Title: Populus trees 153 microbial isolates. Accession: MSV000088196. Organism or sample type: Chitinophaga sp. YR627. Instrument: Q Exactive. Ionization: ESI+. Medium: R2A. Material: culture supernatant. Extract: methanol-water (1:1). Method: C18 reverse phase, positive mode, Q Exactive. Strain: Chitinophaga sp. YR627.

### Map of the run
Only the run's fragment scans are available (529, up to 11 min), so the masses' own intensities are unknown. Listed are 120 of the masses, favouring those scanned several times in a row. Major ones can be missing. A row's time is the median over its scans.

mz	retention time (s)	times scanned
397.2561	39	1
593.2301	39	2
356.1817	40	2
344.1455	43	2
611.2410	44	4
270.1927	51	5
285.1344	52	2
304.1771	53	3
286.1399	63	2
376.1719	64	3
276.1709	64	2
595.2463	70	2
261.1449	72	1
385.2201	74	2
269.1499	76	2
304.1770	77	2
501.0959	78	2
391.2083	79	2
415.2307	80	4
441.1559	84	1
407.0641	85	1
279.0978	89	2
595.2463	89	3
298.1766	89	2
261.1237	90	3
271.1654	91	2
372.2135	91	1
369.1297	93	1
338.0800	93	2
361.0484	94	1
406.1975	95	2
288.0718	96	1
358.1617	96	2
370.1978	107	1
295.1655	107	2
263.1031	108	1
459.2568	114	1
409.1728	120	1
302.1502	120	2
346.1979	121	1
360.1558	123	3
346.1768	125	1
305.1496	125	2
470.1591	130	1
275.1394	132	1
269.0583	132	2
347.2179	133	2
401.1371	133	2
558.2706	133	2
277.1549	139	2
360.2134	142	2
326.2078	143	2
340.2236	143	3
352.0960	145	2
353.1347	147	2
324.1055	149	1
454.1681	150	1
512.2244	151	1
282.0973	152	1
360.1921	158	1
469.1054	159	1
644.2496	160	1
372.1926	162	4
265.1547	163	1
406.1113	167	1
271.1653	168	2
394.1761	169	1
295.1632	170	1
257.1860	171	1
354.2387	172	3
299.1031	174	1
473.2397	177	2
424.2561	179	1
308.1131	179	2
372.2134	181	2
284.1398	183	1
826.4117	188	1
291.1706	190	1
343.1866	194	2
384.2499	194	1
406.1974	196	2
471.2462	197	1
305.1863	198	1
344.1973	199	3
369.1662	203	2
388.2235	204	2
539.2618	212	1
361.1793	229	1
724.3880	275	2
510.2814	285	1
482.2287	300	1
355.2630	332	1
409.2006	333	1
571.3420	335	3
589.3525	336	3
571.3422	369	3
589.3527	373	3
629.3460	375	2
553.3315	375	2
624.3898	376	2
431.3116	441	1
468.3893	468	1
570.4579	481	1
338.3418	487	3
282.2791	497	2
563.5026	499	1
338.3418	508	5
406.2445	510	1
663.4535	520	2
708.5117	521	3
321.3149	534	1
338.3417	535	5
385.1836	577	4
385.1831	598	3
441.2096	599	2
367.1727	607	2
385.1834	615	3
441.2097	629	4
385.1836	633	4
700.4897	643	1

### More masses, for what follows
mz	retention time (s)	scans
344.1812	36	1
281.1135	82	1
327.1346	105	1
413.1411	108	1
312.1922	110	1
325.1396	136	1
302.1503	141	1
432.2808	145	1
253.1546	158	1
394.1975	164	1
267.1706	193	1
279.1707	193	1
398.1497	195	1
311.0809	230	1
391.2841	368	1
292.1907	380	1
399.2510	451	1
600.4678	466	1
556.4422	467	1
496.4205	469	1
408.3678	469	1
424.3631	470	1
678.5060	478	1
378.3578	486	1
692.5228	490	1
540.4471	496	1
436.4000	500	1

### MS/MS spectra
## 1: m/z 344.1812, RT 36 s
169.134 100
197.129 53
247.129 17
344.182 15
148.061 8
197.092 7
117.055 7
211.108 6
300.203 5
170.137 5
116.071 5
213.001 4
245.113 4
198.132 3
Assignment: [M+H]+ of C15H25N3O6; a weak lead is Pro-Val-Glu, CC(C)C(NC(=O)C1CCCN1)C(=O)NC(CCC(=O)O)C(=O)O or something close to it. (p = 0.51).
Peaks:
116.071: C5H10NO2+
117.055: C5H9O3+
148.061: C5H10NO4+
169.134: C9H17N2O+
197.092: C9H13N2O3+
197.129: C10H17N2O2+
211.108: C10H15N2O3+
247.129: C10H19N2O5+
344.182: C15H26N3O6+ (precursor)

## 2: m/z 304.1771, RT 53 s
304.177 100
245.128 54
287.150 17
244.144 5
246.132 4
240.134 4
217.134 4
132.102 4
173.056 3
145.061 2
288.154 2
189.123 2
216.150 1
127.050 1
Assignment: [M+H]+ of C15H21N5O2; a weak lead is N=C(N)NCCCC1NC(=O)C(Cc2ccccc2)NC1=O or something close to it. (p = 0.64).
Peaks:
132.102: C6H14NO2+
217.134: C13H17N2O+
244.144: C14H18N3O+
245.128: C14H17N2O2+
287.150: C15H19N4O2+
304.177: C15H22N5O2+ (precursor)

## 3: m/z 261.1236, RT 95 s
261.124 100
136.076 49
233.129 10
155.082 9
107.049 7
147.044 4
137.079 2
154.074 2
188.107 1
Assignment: Tentative: cyclo(tyrosyl-prolyl) (C14H16N2O3, [M+H]+), O=C1C(Cc2ccc(O)cc2)N=C(O)C2CCCN12, or a close isomer.
Peaks:
107.049: C7H7O+
136.076: C8H10NO+
147.044: C9H7O2+
155.082: C7H11N2O2+
188.107: C12H14NO+
233.129: C13H17N2O2+
261.124: C14H17N2O3+ (precursor)

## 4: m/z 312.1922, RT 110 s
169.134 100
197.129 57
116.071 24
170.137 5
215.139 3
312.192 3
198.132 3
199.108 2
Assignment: [M+H]+ of C15H25N3O4; a weak lead is Pro-Val-Pro, CC(C)C(NC(=O)C1CCCN1)C(=O)N1CCCC1C(=O)O or something close to it. (p = 0.52).
Peaks:
116.071: C5H10NO2+
169.134: C9H17N2O+
197.129: C10H17N2O2+
312.192: C15H26N3O4+ (precursor)
Chance of each structure for C15H25N3O4 [M+H]+:
30% Pro-Val-Pro, CC(C)C(NC(=O)C1CCCN1)C(=O)N1CCCC1C(=O)O
11% Val-pro-pro, CC(C)C(N)C(=O)N1CCCC1C(=O)N1CCCC1C(=O)O
59% something else

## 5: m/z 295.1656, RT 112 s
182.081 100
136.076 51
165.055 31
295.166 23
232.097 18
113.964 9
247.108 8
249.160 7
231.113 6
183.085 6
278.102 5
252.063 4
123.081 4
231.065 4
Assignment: [M+H]+ of C15H22N2O4; a weak lead is H-Tyr-Leu-OH, CC(C)CC(NC(=O)C(N)Cc1ccc(O)cc1)C(=O)O or something close to it. (p = 0.68).
Peaks:
136.076: C8H10NO+
165.055: C9H9O3+
182.081: C9H12NO3+
231.113: C13H15N2O2+
232.097: C13H14NO3+
247.108: C13H15N2O3+
249.160: C14H21N2O2+
295.166: C15H23N2O4+ (precursor)

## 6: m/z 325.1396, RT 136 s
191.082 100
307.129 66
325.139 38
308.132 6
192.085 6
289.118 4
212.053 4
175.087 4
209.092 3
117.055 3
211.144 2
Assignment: Tentatively Quinoxalinedione + 2Methyl +, Cc1cc2[nH]c(=O)c(=O)n(CC(O)C(O)C(O)CO)c2cc1C (C15H20N2O6, [M+H]+). (p = 0.56).
Peaks:
191.082: C10H11N2O2+
289.118: C15H17N2O4+
307.129: C15H19N2O5+
325.139: C15H21N2O6+ (precursor)
Chance of each structure for C15H20N2O6 [M+H]+:
56% Quinoxalinedione + 2Methyl +, Cc1cc2[nH]c(=O)c(=O)n(CC(O)C(O)C(O)CO)c2cc1C
4% CC1NC(=O)c2ccccc2N(CC(O)C(O)C(O)CO)C1=O
4% Cc1cc2[nH]c(=O)c(=O)[nH]c2c(CC(O)C(O)C(O)CO)c1C
36% something else

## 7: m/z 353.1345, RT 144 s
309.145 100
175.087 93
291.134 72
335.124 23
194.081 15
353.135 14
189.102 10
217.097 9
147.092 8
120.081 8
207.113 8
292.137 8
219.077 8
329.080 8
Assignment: Tentatively Cc1cc2nc(C(=O)O)c(=O)n(CC(O)C(O)C(O)CO)c2cc1C (C16H20N2O7, [M+H]+). (p = 0.69).
Peaks:
120.081: C8H10N+
147.092: C9H11N2+
175.087: C10H11N2O+
189.102: C11H13N2O+
194.081: C10H12NO3+
207.113: C11H15N2O2+
217.097: C12H13N2O2+
219.077: C11H11N2O3+
291.134: C15H19N2O4+
309.145: C15H21N2O5+
335.124: C16H19N2O6+
353.135: C16H21N2O7+ (precursor)
Chance of each structure for C16H20N2O7 [M+H]+:
69% Cc1cc2nc(C(=O)O)c(=O)n(CC(O)C(O)C(O)CO)c2cc1C
31% something else

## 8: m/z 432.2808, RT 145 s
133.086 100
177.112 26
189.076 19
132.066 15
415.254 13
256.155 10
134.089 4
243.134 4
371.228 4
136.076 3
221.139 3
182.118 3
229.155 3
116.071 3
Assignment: [M+NH4]+ of C18H38O10; probably Nonaethylene glycol, OCCOCCOCCOCCOCCOCCOCCOCCOCCO or a near isomer. (p = 0.79).
Peaks:
133.086: C6H13O3+
177.112: C8H17O4+
189.076: C8H13O5+
415.254: C18H39O10+
Chance of each structure for C18H38O10 [M+NH4]+:
36% Nonaethylene glycol, OCCOCCOCCOCCOCCOCCOCCOCCOCCO
64% something else

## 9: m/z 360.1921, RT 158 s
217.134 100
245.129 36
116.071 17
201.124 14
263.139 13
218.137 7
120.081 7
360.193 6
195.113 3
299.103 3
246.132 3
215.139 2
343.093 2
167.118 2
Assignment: [M+H]+ of C19H25N3O4; probably Pro-Phe-Pro, O=C(NC(Cc1ccccc1)C(=O)N1CCCC1C(=O)O)C1CCCN1 or a near isomer. (p = 0.72).
Peaks:
116.071: C5H10NO2+
120.081: C8H10N+
201.124: C9H17N2O3+
217.134: C13H17N2O+
245.129: C14H17N2O2+
263.139: C14H19N2O3+
360.193: C19H26N3O4+ (precursor)

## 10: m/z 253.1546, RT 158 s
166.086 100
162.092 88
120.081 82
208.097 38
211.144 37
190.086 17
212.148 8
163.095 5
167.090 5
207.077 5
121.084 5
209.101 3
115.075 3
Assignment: Likely Phe-C4:0, CCCC(=O)NC(Cc1ccccc1)C(=O)O (C13H17NO3, [M+NH4]+). (p = 0.74).
Peaks:
120.081: C8H10N+ phenylalanine immonium
162.092: C10H12NO+
166.086: C9H12NO2+ (*NC(Cc1ccccc1)C(=O)O)
190.086: C11H12NO2+
208.097: C11H14NO3+
211.144: C11H19N2O2+
Chance of each structure for C13H17NO3 [M+NH4]+:
74% Phe-C4:0, CCCC(=O)NC(Cc1ccccc1)C(=O)O
26% something else

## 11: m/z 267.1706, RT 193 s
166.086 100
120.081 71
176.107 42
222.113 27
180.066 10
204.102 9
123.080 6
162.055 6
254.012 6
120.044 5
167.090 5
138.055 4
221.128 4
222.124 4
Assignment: [M+NH4]+ of C14H19NO3; probably 2-pentanamido-3-phenylpropanoic acid, CCCCC(=O)NC(Cc1ccccc1)C(=O)O or a near isomer. (p = 0.76). Likely class: Carboxylic acids and derivatives.
Peaks:
120.044: C7H6NO+
120.081: C8H10N+
123.080: C8H11O+
138.055: C7H8NO2+
166.086: C9H12NO2+
176.107: C11H14NO+
180.066: C9H10NO3+
204.102: C12H14NO2+
222.113: C12H16NO3+
Chance of each structure for C14H19NO3 [M+NH4]+:
42% 2-pentanamido-3-phenylpropanoic acid, CCCCC(=O)NC(Cc1ccccc1)C(=O)O
7% isovalerylphenylalanine*, CC(C)CC(=O)NC(Cc1ccccc1)C(=O)O
4% 2-methylbutyrylphenylalanine, CCC(C)C(=O)NC(Cc1ccccc1)C(=O)O
47% something else

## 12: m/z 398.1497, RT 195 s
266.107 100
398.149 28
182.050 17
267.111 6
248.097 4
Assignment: Likely 2-Methylthioribosyl-trans-zeatin, CSc1nc(NCC=C(C)CO)c2ncn(C3OC(CO)C(O)C3O)c2n1 (C16H23N5O5S, [M+H]+). (p = 0.71).
Peaks:
182.050: C6H8N5S+
248.097: C11H14N5S+
266.107: C11H16N5OS+ (*n1cnc2c(NCC=C(C)CO)nc(SC)nc21)
398.149: C16H24N5O5S+ (precursor)
Chance of each structure for C16H23N5O5S [M+H]+:
71% 2-Methylthioribosyl-trans-zeatin, CSc1nc(NCC=C(C)CO)c2ncn(C3OC(CO)C(O)C3O)c2n1
29% something else

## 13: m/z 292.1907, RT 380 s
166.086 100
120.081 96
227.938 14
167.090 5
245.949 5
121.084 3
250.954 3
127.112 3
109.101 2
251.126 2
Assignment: Putatively Phe-C8:0 (C17H25NO3, [M+H]+): CCCCCCCC(=O)NC(Cc1ccccc1)C(=O)O.
Peaks:
109.101: C8H13+
120.081: C8H10N+ phenylalanine immonium
127.112: C8H15O+ (*C(=O)CCCCCCC)
166.086: C9H12NO2+ (*NC(Cc1ccccc1)C(=O)O)

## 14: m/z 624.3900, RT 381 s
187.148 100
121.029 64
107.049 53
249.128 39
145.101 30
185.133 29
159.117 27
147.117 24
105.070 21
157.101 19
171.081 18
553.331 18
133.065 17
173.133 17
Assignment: [M+NH4]+ of C37H50O7; a weak lead is Elansolid B1, CC(C=CC(=O)O)=CCC(O)C(C)C(O)C=CC=CC=CC1C(C)=CC2C(C1C(O)c1ccc(O)cc1)C(C)(C)CC2(C)O or something close to it. (p = 0.52).
Peaks:
105.070: C8H9+
107.049: C7H7O+
121.029: C7H5O2+
133.065: C9H9O+
145.101: C11H13+
147.117: C11H15+
157.101: C12H13+
159.117: C12H15+
171.081: C12H11O+
173.133: C13H17+
185.133: C14H17+
187.148: C14H19+
249.128: C18H17O+
553.331: C37H45O4+
Chance of each structure for C37H50O7 [M+NH4]+:
25% Elansolid B1, CC(C=CC(=O)O)=CCC(O)C(C)C(O)C=CC=CC=CC1C(C)=CC2C(C1C(O)c1ccc(O)cc1)C(C)(C)CC2(C)O
75% something else

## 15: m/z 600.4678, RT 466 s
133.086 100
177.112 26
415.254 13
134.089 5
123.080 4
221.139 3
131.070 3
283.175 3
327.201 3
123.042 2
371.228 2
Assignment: [M+NH4]+ of C30H62O10; probably Polidocanol, CCCCCCCCCCCCOCCOCCOCCOCCOCCOCCOCCOCCOCCO or a near isomer. (p = 0.76).
Peaks:
123.080: C8H11O+
133.086: C6H13O3+
177.112: C8H17O4+
415.254: C18H39O10+

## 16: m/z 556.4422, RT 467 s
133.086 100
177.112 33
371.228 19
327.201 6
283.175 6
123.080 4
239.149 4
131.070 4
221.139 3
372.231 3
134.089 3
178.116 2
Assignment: [M+NH4]+ of C28H58O9; a weak lead is Octaethylene glycol monododecyl ether, CCCCCCCCCCCCOCCOCCOCCOCCOCCOCCOCCOCCO or something close to it. (p = 0.68). Likely class: Organooxygen compounds.
Peaks:
133.086: C6H13O3+
177.112: C8H17O4+
283.175: C12H27O7+
327.201: C14H31O8+
371.228: C16H35O9+

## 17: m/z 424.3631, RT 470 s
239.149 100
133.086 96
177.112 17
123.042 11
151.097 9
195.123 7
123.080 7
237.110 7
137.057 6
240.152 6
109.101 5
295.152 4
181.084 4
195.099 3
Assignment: [M+NH4]+ of C22H46O6; probably Laureth-5, CCCCCCCCCCCCOCCOCCOCCOCCOCCO or a near isomer. (p = 0.78).
Peaks:
109.101: C8H13+
123.080: C8H11O+
151.097: C6H15O4+
195.123: C8H19O5+
239.149: C10H23O6+
Chance of each structure for C22H46O6 [M+NH4]+:
43% Laureth-5, CCCCCCCCCCCCOCCOCCOCCOCCOCCO
17% CCCCCCCCCCC(C)OCCOCCOCCOCCOCCO
4% CCCCCCCCCC(CC)OCCOCCOCCOCCOCCO
3% CCCCCCCC(CCCC)OCCOCCOCCOCCOCCO
33% something else

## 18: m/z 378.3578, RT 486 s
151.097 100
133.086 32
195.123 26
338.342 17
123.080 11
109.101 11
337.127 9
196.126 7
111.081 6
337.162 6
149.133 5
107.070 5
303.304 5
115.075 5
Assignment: [M+NH4]+ of C21H44O4; a weak lead is 2-[2-(2-pentadecoxyethoxy)ethoxy]ethanol, CCCCCCCCCCCCCCCOCCOCCOCCO or something close to it. (p = 0.55).
Peaks:
107.070: C4H11O3+
109.101: C8H13+
111.081: C7H11O+
115.075: C6H11O2+
123.080: C8H11O+
149.133: C11H17+
151.097: C6H15O4+

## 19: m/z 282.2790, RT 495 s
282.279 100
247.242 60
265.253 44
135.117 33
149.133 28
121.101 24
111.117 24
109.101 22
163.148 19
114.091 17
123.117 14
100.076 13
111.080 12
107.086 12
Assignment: A weak lead: FA 18:1 amide, C18H35NO, [M+H]+. (p = 0.52).
Peaks:
100.076: C5H10NO+
107.086: C8H11+
109.101: C8H13+
111.080: C7H11O+
111.117: C8H15+
114.091: C6H12NO+
121.101: C9H13+
123.117: C9H15+
135.117: C10H15+
149.133: C11H17+
247.242: C18H31+
265.253: C18H33O+
282.279: C18H36NO+ (precursor)

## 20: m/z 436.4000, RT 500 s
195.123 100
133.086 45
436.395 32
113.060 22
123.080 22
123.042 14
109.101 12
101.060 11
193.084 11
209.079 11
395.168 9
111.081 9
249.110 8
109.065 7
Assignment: [M+NH4]+ of C24H50O5; a weak lead is 2-[2-[2-(2-hexadecoxyethoxy)ethoxy]ethoxy]ethanol, CCCCCCCCCCCCCCCCOCCOCCOCCOCCO or something close to it. (p = 0.62).
Peaks:
101.060: C5H9O2+
109.065: C7H9O+
109.101: C8H13+
111.081: C7H11O+
113.060: C6H9O2+
123.080: C8H11O+
195.123: C8H19O5+

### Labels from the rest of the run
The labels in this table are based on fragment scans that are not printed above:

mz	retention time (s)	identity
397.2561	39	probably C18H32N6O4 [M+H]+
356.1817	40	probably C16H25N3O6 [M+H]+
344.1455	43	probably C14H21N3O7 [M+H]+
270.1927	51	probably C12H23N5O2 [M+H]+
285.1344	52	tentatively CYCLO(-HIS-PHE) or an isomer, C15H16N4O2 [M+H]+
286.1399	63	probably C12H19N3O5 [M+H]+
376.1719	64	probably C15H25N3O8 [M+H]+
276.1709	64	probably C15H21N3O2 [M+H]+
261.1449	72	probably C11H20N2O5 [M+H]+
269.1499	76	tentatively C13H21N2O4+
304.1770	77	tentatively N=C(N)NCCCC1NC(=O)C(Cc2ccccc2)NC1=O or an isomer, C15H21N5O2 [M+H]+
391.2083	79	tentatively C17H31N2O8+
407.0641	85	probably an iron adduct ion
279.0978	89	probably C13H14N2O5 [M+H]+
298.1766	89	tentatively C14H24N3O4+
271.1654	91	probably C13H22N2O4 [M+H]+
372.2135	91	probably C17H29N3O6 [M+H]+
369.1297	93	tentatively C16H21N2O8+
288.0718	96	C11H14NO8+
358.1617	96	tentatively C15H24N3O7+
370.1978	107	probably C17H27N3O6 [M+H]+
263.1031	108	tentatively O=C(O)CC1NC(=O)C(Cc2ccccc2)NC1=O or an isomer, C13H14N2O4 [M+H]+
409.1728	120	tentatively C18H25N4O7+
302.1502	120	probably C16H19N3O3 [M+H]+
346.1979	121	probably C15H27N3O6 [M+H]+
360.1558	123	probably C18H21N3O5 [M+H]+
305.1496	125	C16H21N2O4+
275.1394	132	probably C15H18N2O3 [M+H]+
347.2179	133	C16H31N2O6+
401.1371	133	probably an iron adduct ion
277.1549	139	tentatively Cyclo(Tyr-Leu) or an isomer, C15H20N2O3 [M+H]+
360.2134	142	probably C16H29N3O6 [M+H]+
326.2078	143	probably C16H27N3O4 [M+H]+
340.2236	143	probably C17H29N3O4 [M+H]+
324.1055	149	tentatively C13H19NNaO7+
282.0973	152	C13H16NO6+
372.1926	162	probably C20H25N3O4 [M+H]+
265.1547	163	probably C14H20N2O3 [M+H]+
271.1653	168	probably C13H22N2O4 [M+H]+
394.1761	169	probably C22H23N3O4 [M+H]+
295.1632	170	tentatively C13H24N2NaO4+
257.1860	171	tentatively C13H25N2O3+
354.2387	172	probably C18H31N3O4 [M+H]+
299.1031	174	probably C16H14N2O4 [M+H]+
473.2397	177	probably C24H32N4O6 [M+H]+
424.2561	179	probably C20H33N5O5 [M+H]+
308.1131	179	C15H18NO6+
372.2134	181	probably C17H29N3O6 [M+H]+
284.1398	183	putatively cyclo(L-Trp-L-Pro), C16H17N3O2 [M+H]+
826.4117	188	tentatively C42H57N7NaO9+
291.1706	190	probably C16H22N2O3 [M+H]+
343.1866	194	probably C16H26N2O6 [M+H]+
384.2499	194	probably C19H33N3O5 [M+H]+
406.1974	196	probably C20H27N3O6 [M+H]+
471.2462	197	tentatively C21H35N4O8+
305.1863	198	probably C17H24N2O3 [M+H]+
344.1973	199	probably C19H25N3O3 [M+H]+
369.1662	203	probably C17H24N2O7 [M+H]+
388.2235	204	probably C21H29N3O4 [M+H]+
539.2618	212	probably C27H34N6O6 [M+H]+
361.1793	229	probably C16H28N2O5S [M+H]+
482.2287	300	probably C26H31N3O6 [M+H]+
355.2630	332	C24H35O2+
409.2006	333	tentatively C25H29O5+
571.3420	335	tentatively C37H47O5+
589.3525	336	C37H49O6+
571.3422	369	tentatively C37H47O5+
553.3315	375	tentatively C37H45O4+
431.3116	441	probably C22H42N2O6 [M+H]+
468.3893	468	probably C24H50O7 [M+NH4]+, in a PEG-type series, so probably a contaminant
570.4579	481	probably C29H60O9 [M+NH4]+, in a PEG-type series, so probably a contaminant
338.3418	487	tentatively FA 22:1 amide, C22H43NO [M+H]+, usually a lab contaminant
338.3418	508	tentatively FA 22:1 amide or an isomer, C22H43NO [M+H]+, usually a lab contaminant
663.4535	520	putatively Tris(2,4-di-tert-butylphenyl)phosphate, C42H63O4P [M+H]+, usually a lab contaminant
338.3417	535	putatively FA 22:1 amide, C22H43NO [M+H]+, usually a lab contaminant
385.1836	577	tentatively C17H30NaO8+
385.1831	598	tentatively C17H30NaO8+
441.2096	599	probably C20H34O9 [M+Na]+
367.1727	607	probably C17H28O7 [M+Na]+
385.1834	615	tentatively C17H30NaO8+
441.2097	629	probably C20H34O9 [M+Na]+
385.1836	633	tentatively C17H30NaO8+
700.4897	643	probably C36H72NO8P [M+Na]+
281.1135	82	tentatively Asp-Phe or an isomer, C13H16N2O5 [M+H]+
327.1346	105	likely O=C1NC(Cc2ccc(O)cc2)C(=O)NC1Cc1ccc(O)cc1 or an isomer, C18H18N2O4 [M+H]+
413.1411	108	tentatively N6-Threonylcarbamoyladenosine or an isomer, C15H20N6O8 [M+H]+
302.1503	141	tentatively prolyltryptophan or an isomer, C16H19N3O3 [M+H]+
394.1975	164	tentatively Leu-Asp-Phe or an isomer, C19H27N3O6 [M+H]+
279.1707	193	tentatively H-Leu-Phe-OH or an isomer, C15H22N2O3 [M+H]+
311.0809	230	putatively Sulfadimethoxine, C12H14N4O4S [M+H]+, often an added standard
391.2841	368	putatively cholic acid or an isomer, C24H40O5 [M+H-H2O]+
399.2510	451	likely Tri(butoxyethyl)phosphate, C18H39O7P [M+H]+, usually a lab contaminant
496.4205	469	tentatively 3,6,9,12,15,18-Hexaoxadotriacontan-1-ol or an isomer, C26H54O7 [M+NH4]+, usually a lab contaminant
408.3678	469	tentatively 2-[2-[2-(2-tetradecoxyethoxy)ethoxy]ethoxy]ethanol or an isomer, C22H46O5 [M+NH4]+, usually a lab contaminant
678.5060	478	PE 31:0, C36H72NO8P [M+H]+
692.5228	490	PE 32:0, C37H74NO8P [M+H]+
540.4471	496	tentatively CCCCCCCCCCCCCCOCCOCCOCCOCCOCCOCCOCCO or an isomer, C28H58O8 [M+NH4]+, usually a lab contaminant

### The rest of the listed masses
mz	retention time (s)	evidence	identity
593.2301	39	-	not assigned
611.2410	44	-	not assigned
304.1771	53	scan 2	tentatively N=C(N)NCCCC1NC(=O)C(Cc2ccccc2)NC1=O or an isomer, C15H21N5O2 [M+H]+
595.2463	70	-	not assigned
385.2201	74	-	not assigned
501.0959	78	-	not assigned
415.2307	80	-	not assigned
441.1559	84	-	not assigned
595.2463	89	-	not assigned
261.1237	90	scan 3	tentatively cyclo(tyrosyl-prolyl) or an isomer, C14H16N2O3 [M+H]+
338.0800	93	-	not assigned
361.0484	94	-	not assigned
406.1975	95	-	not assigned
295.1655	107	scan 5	tentatively H-Tyr-Leu-OH or an isomer, C15H22N2O4 [M+H]+
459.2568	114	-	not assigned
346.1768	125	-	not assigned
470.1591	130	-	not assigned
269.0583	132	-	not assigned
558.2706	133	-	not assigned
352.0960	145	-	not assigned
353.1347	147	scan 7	tentatively Cc1cc2nc(C(=O)O)c(=O)n(CC(O)C(O)C(O)CO)c2cc1C, C16H20N2O7 [M+H]+
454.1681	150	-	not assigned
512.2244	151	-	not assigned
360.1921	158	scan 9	likely Pro-Phe-Pro or an isomer, C19H25N3O4 [M+H]+
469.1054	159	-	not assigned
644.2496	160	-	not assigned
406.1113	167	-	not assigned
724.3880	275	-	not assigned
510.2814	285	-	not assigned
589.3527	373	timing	probably [M+H-H2O]+ of the molecule that gives 624.3898 (tentatively Elansolid B1 or an isomer)
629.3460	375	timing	probably [M+Na]+ of the molecule that gives 624.3898 (tentatively Elansolid B1 or an isomer)
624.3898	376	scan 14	tentatively Elansolid B1 or an isomer, C37H50O7 [M+NH4]+
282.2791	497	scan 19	tentatively FA 18:1 amide, C18H35NO [M+H]+, usually a lab contaminant
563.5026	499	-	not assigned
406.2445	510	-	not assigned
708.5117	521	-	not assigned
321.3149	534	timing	probably [M+H-NH3]+ of the molecule that gives 338.3417 (putatively FA 22:1 amide), usually a lab contaminant
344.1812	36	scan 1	tentatively Pro-Val-Glu or an isomer, C15H25N3O6 [M+H]+
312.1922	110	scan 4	tentatively Pro-Val-Pro or an isomer, C15H25N3O4 [M+H]+
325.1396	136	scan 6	tentatively Quinoxalinedione + 2Methyl +, C15H20N2O6 [M+H]+
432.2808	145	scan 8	likely Nonaethylene glycol or an isomer, C18H38O10 [M+NH4]+, usually a lab contaminant
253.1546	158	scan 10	likely Phe-C4:0, C13H17NO3 [M+NH4]+
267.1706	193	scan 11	likely 2-pentanamido-3-phenylpropanoic acid or an isomer, C14H19NO3 [M+NH4]+
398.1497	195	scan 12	likely 2-Methylthioribosyl-trans-zeatin, C16H23N5O5S [M+H]+
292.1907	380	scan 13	putatively Phe-C8:0, C17H25NO3 [M+H]+
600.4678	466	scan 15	likely Polidocanol or an isomer, C30H62O10 [M+NH4]+, usually a lab contaminant
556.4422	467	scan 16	tentatively Octaethylene glycol monododecyl ether or an isomer, C28H58O9 [M+NH4]+, usually a lab contaminant
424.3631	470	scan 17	likely Laureth-5 or an isomer, C22H46O6 [M+NH4]+, usually a lab contaminant
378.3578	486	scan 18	tentatively 2-[2-(2-pentadecoxyethoxy)ethoxy]ethanol or an isomer, C21H44O4 [M+NH4]+, usually a lab contaminant
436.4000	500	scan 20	tentatively 2-[2-[2-(2-hexadecoxyethoxy)ethoxy]ethoxy]ethanol or an isomer, C24H50O5 [M+NH4]+, usually a lab contaminant

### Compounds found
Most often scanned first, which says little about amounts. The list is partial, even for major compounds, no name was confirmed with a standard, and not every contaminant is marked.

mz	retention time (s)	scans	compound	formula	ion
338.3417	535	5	putatively FA 22:1 amide, usually a lab contaminant	C22H43NO	[M+H]+
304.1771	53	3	tentatively N=C(N)NCCCC1NC(=O)C(Cc2ccccc2)NC1=O or an isomer	C15H21N5O2	[M+H]+
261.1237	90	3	tentatively cyclo(tyrosyl-prolyl) or an isomer	C14H16N2O3	[M+H]+
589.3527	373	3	tentatively Elansolid B1 or an isomer	C37H50O7	probably [M+H-H2O]+
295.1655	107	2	tentatively H-Tyr-Leu-OH or an isomer	C15H22N2O4	[M+H]+
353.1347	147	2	tentatively Cc1cc2nc(C(=O)O)c(=O)n(CC(O)C(O)C(O)CO)c2cc1C	C16H20N2O7	[M+H]+
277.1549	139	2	tentatively Cyclo(Tyr-Leu) or an isomer	C15H20N2O3	[M+H]+
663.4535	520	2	putatively Tris(2,4-di-tert-butylphenyl)phosphate, usually a lab contaminant	C42H63O4P	[M+H]+
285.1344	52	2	tentatively CYCLO(-HIS-PHE) or an isomer	C15H16N4O2	[M+H]+
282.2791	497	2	tentatively FA 18:1 amide, usually a lab contaminant	C18H35NO	[M+H]+
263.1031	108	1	tentatively O=C(O)CC1NC(=O)C(Cc2ccccc2)NC1=O or an isomer	C13H14N2O4	[M+H]+
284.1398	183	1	putatively cyclo(L-Trp-L-Pro)	C16H17N3O2	[M+H]+
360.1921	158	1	likely Pro-Phe-Pro or an isomer	C19H25N3O4	[M+H]+
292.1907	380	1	putatively Phe-C8:0	C17H25NO3	[M+H]+
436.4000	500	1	tentatively 2-[2-[2-(2-hexadecoxyethoxy)ethoxy]ethoxy]ethanol or an isomer, usually a lab contaminant	C24H50O5	[M+NH4]+
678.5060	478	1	PE 31:0	C36H72NO8P	[M+H]+
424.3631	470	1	likely Laureth-5 or an isomer, usually a lab contaminant	C22H46O6	[M+NH4]+
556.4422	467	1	tentatively Octaethylene glycol monododecyl ether or an isomer, usually a lab contaminant	C28H58O9	[M+NH4]+
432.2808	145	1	likely Nonaethylene glycol or an isomer, usually a lab contaminant	C18H38O10	[M+NH4]+
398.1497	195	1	likely 2-Methylthioribosyl-trans-zeatin	C16H23N5O5S	[M+H]+
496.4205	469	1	tentatively 3,6,9,12,15,18-Hexaoxadotriacontan-1-ol or an isomer, usually a lab contaminant	C26H54O7	[M+NH4]+
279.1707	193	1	tentatively H-Leu-Phe-OH or an isomer	C15H22N2O3	[M+H]+
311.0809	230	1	putatively Sulfadimethoxine, often an added standard	C12H14N4O4S	[M+H]+
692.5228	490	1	PE 32:0	C37H74NO8P	[M+H]+
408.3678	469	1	tentatively 2-[2-[2-(2-tetradecoxyethoxy)ethoxy]ethoxy]ethanol or an isomer, usually a lab contaminant	C22H46O5	[M+NH4]+
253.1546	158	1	likely Phe-C4:0	C13H17NO3	[M+NH4]+
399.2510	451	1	likely Tri(butoxyethyl)phosphate, usually a lab contaminant	C18H39O7P	[M+H]+
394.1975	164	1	tentatively Leu-Asp-Phe or an isomer	C19H27N3O6	[M+H]+
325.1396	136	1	tentatively Quinoxalinedione + 2Methyl +	C15H20N2O6	[M+H]+
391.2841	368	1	putatively cholic acid or an isomer	C24H40O5	[M+H-H2O]+
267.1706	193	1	likely 2-pentanamido-3-phenylpropanoic acid or an isomer	C14H19NO3	[M+NH4]+
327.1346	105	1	likely O=C1NC(Cc2ccc(O)cc2)C(=O)NC1Cc1ccc(O)cc1 or an isomer	C18H18N2O4	[M+H]+
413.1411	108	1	tentatively N6-Threonylcarbamoyladenosine or an isomer	C15H20N6O8	[M+H]+
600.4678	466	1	likely Polidocanol or an isomer, usually a lab contaminant	C30H62O10	[M+NH4]+
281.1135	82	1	tentatively Asp-Phe or an isomer	C13H16N2O5	[M+H]+
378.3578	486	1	tentatively 2-[2-(2-pentadecoxyethoxy)ethoxy]ethanol or an isomer, usually a lab contaminant	C21H44O4	[M+NH4]+
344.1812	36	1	tentatively Pro-Val-Glu or an isomer	C15H25N3O6	[M+H]+
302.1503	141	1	tentatively prolyltryptophan or an isomer	C16H19N3O3	[M+H]+
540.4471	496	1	tentatively CCCCCCCCCCCCCCOCCOCCOCCOCCOCCOCCOCCO or an isomer, usually a lab contaminant	C28H58O8	[M+NH4]+
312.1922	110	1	tentatively Pro-Val-Pro or an isomer	C15H25N3O4	[M+H]+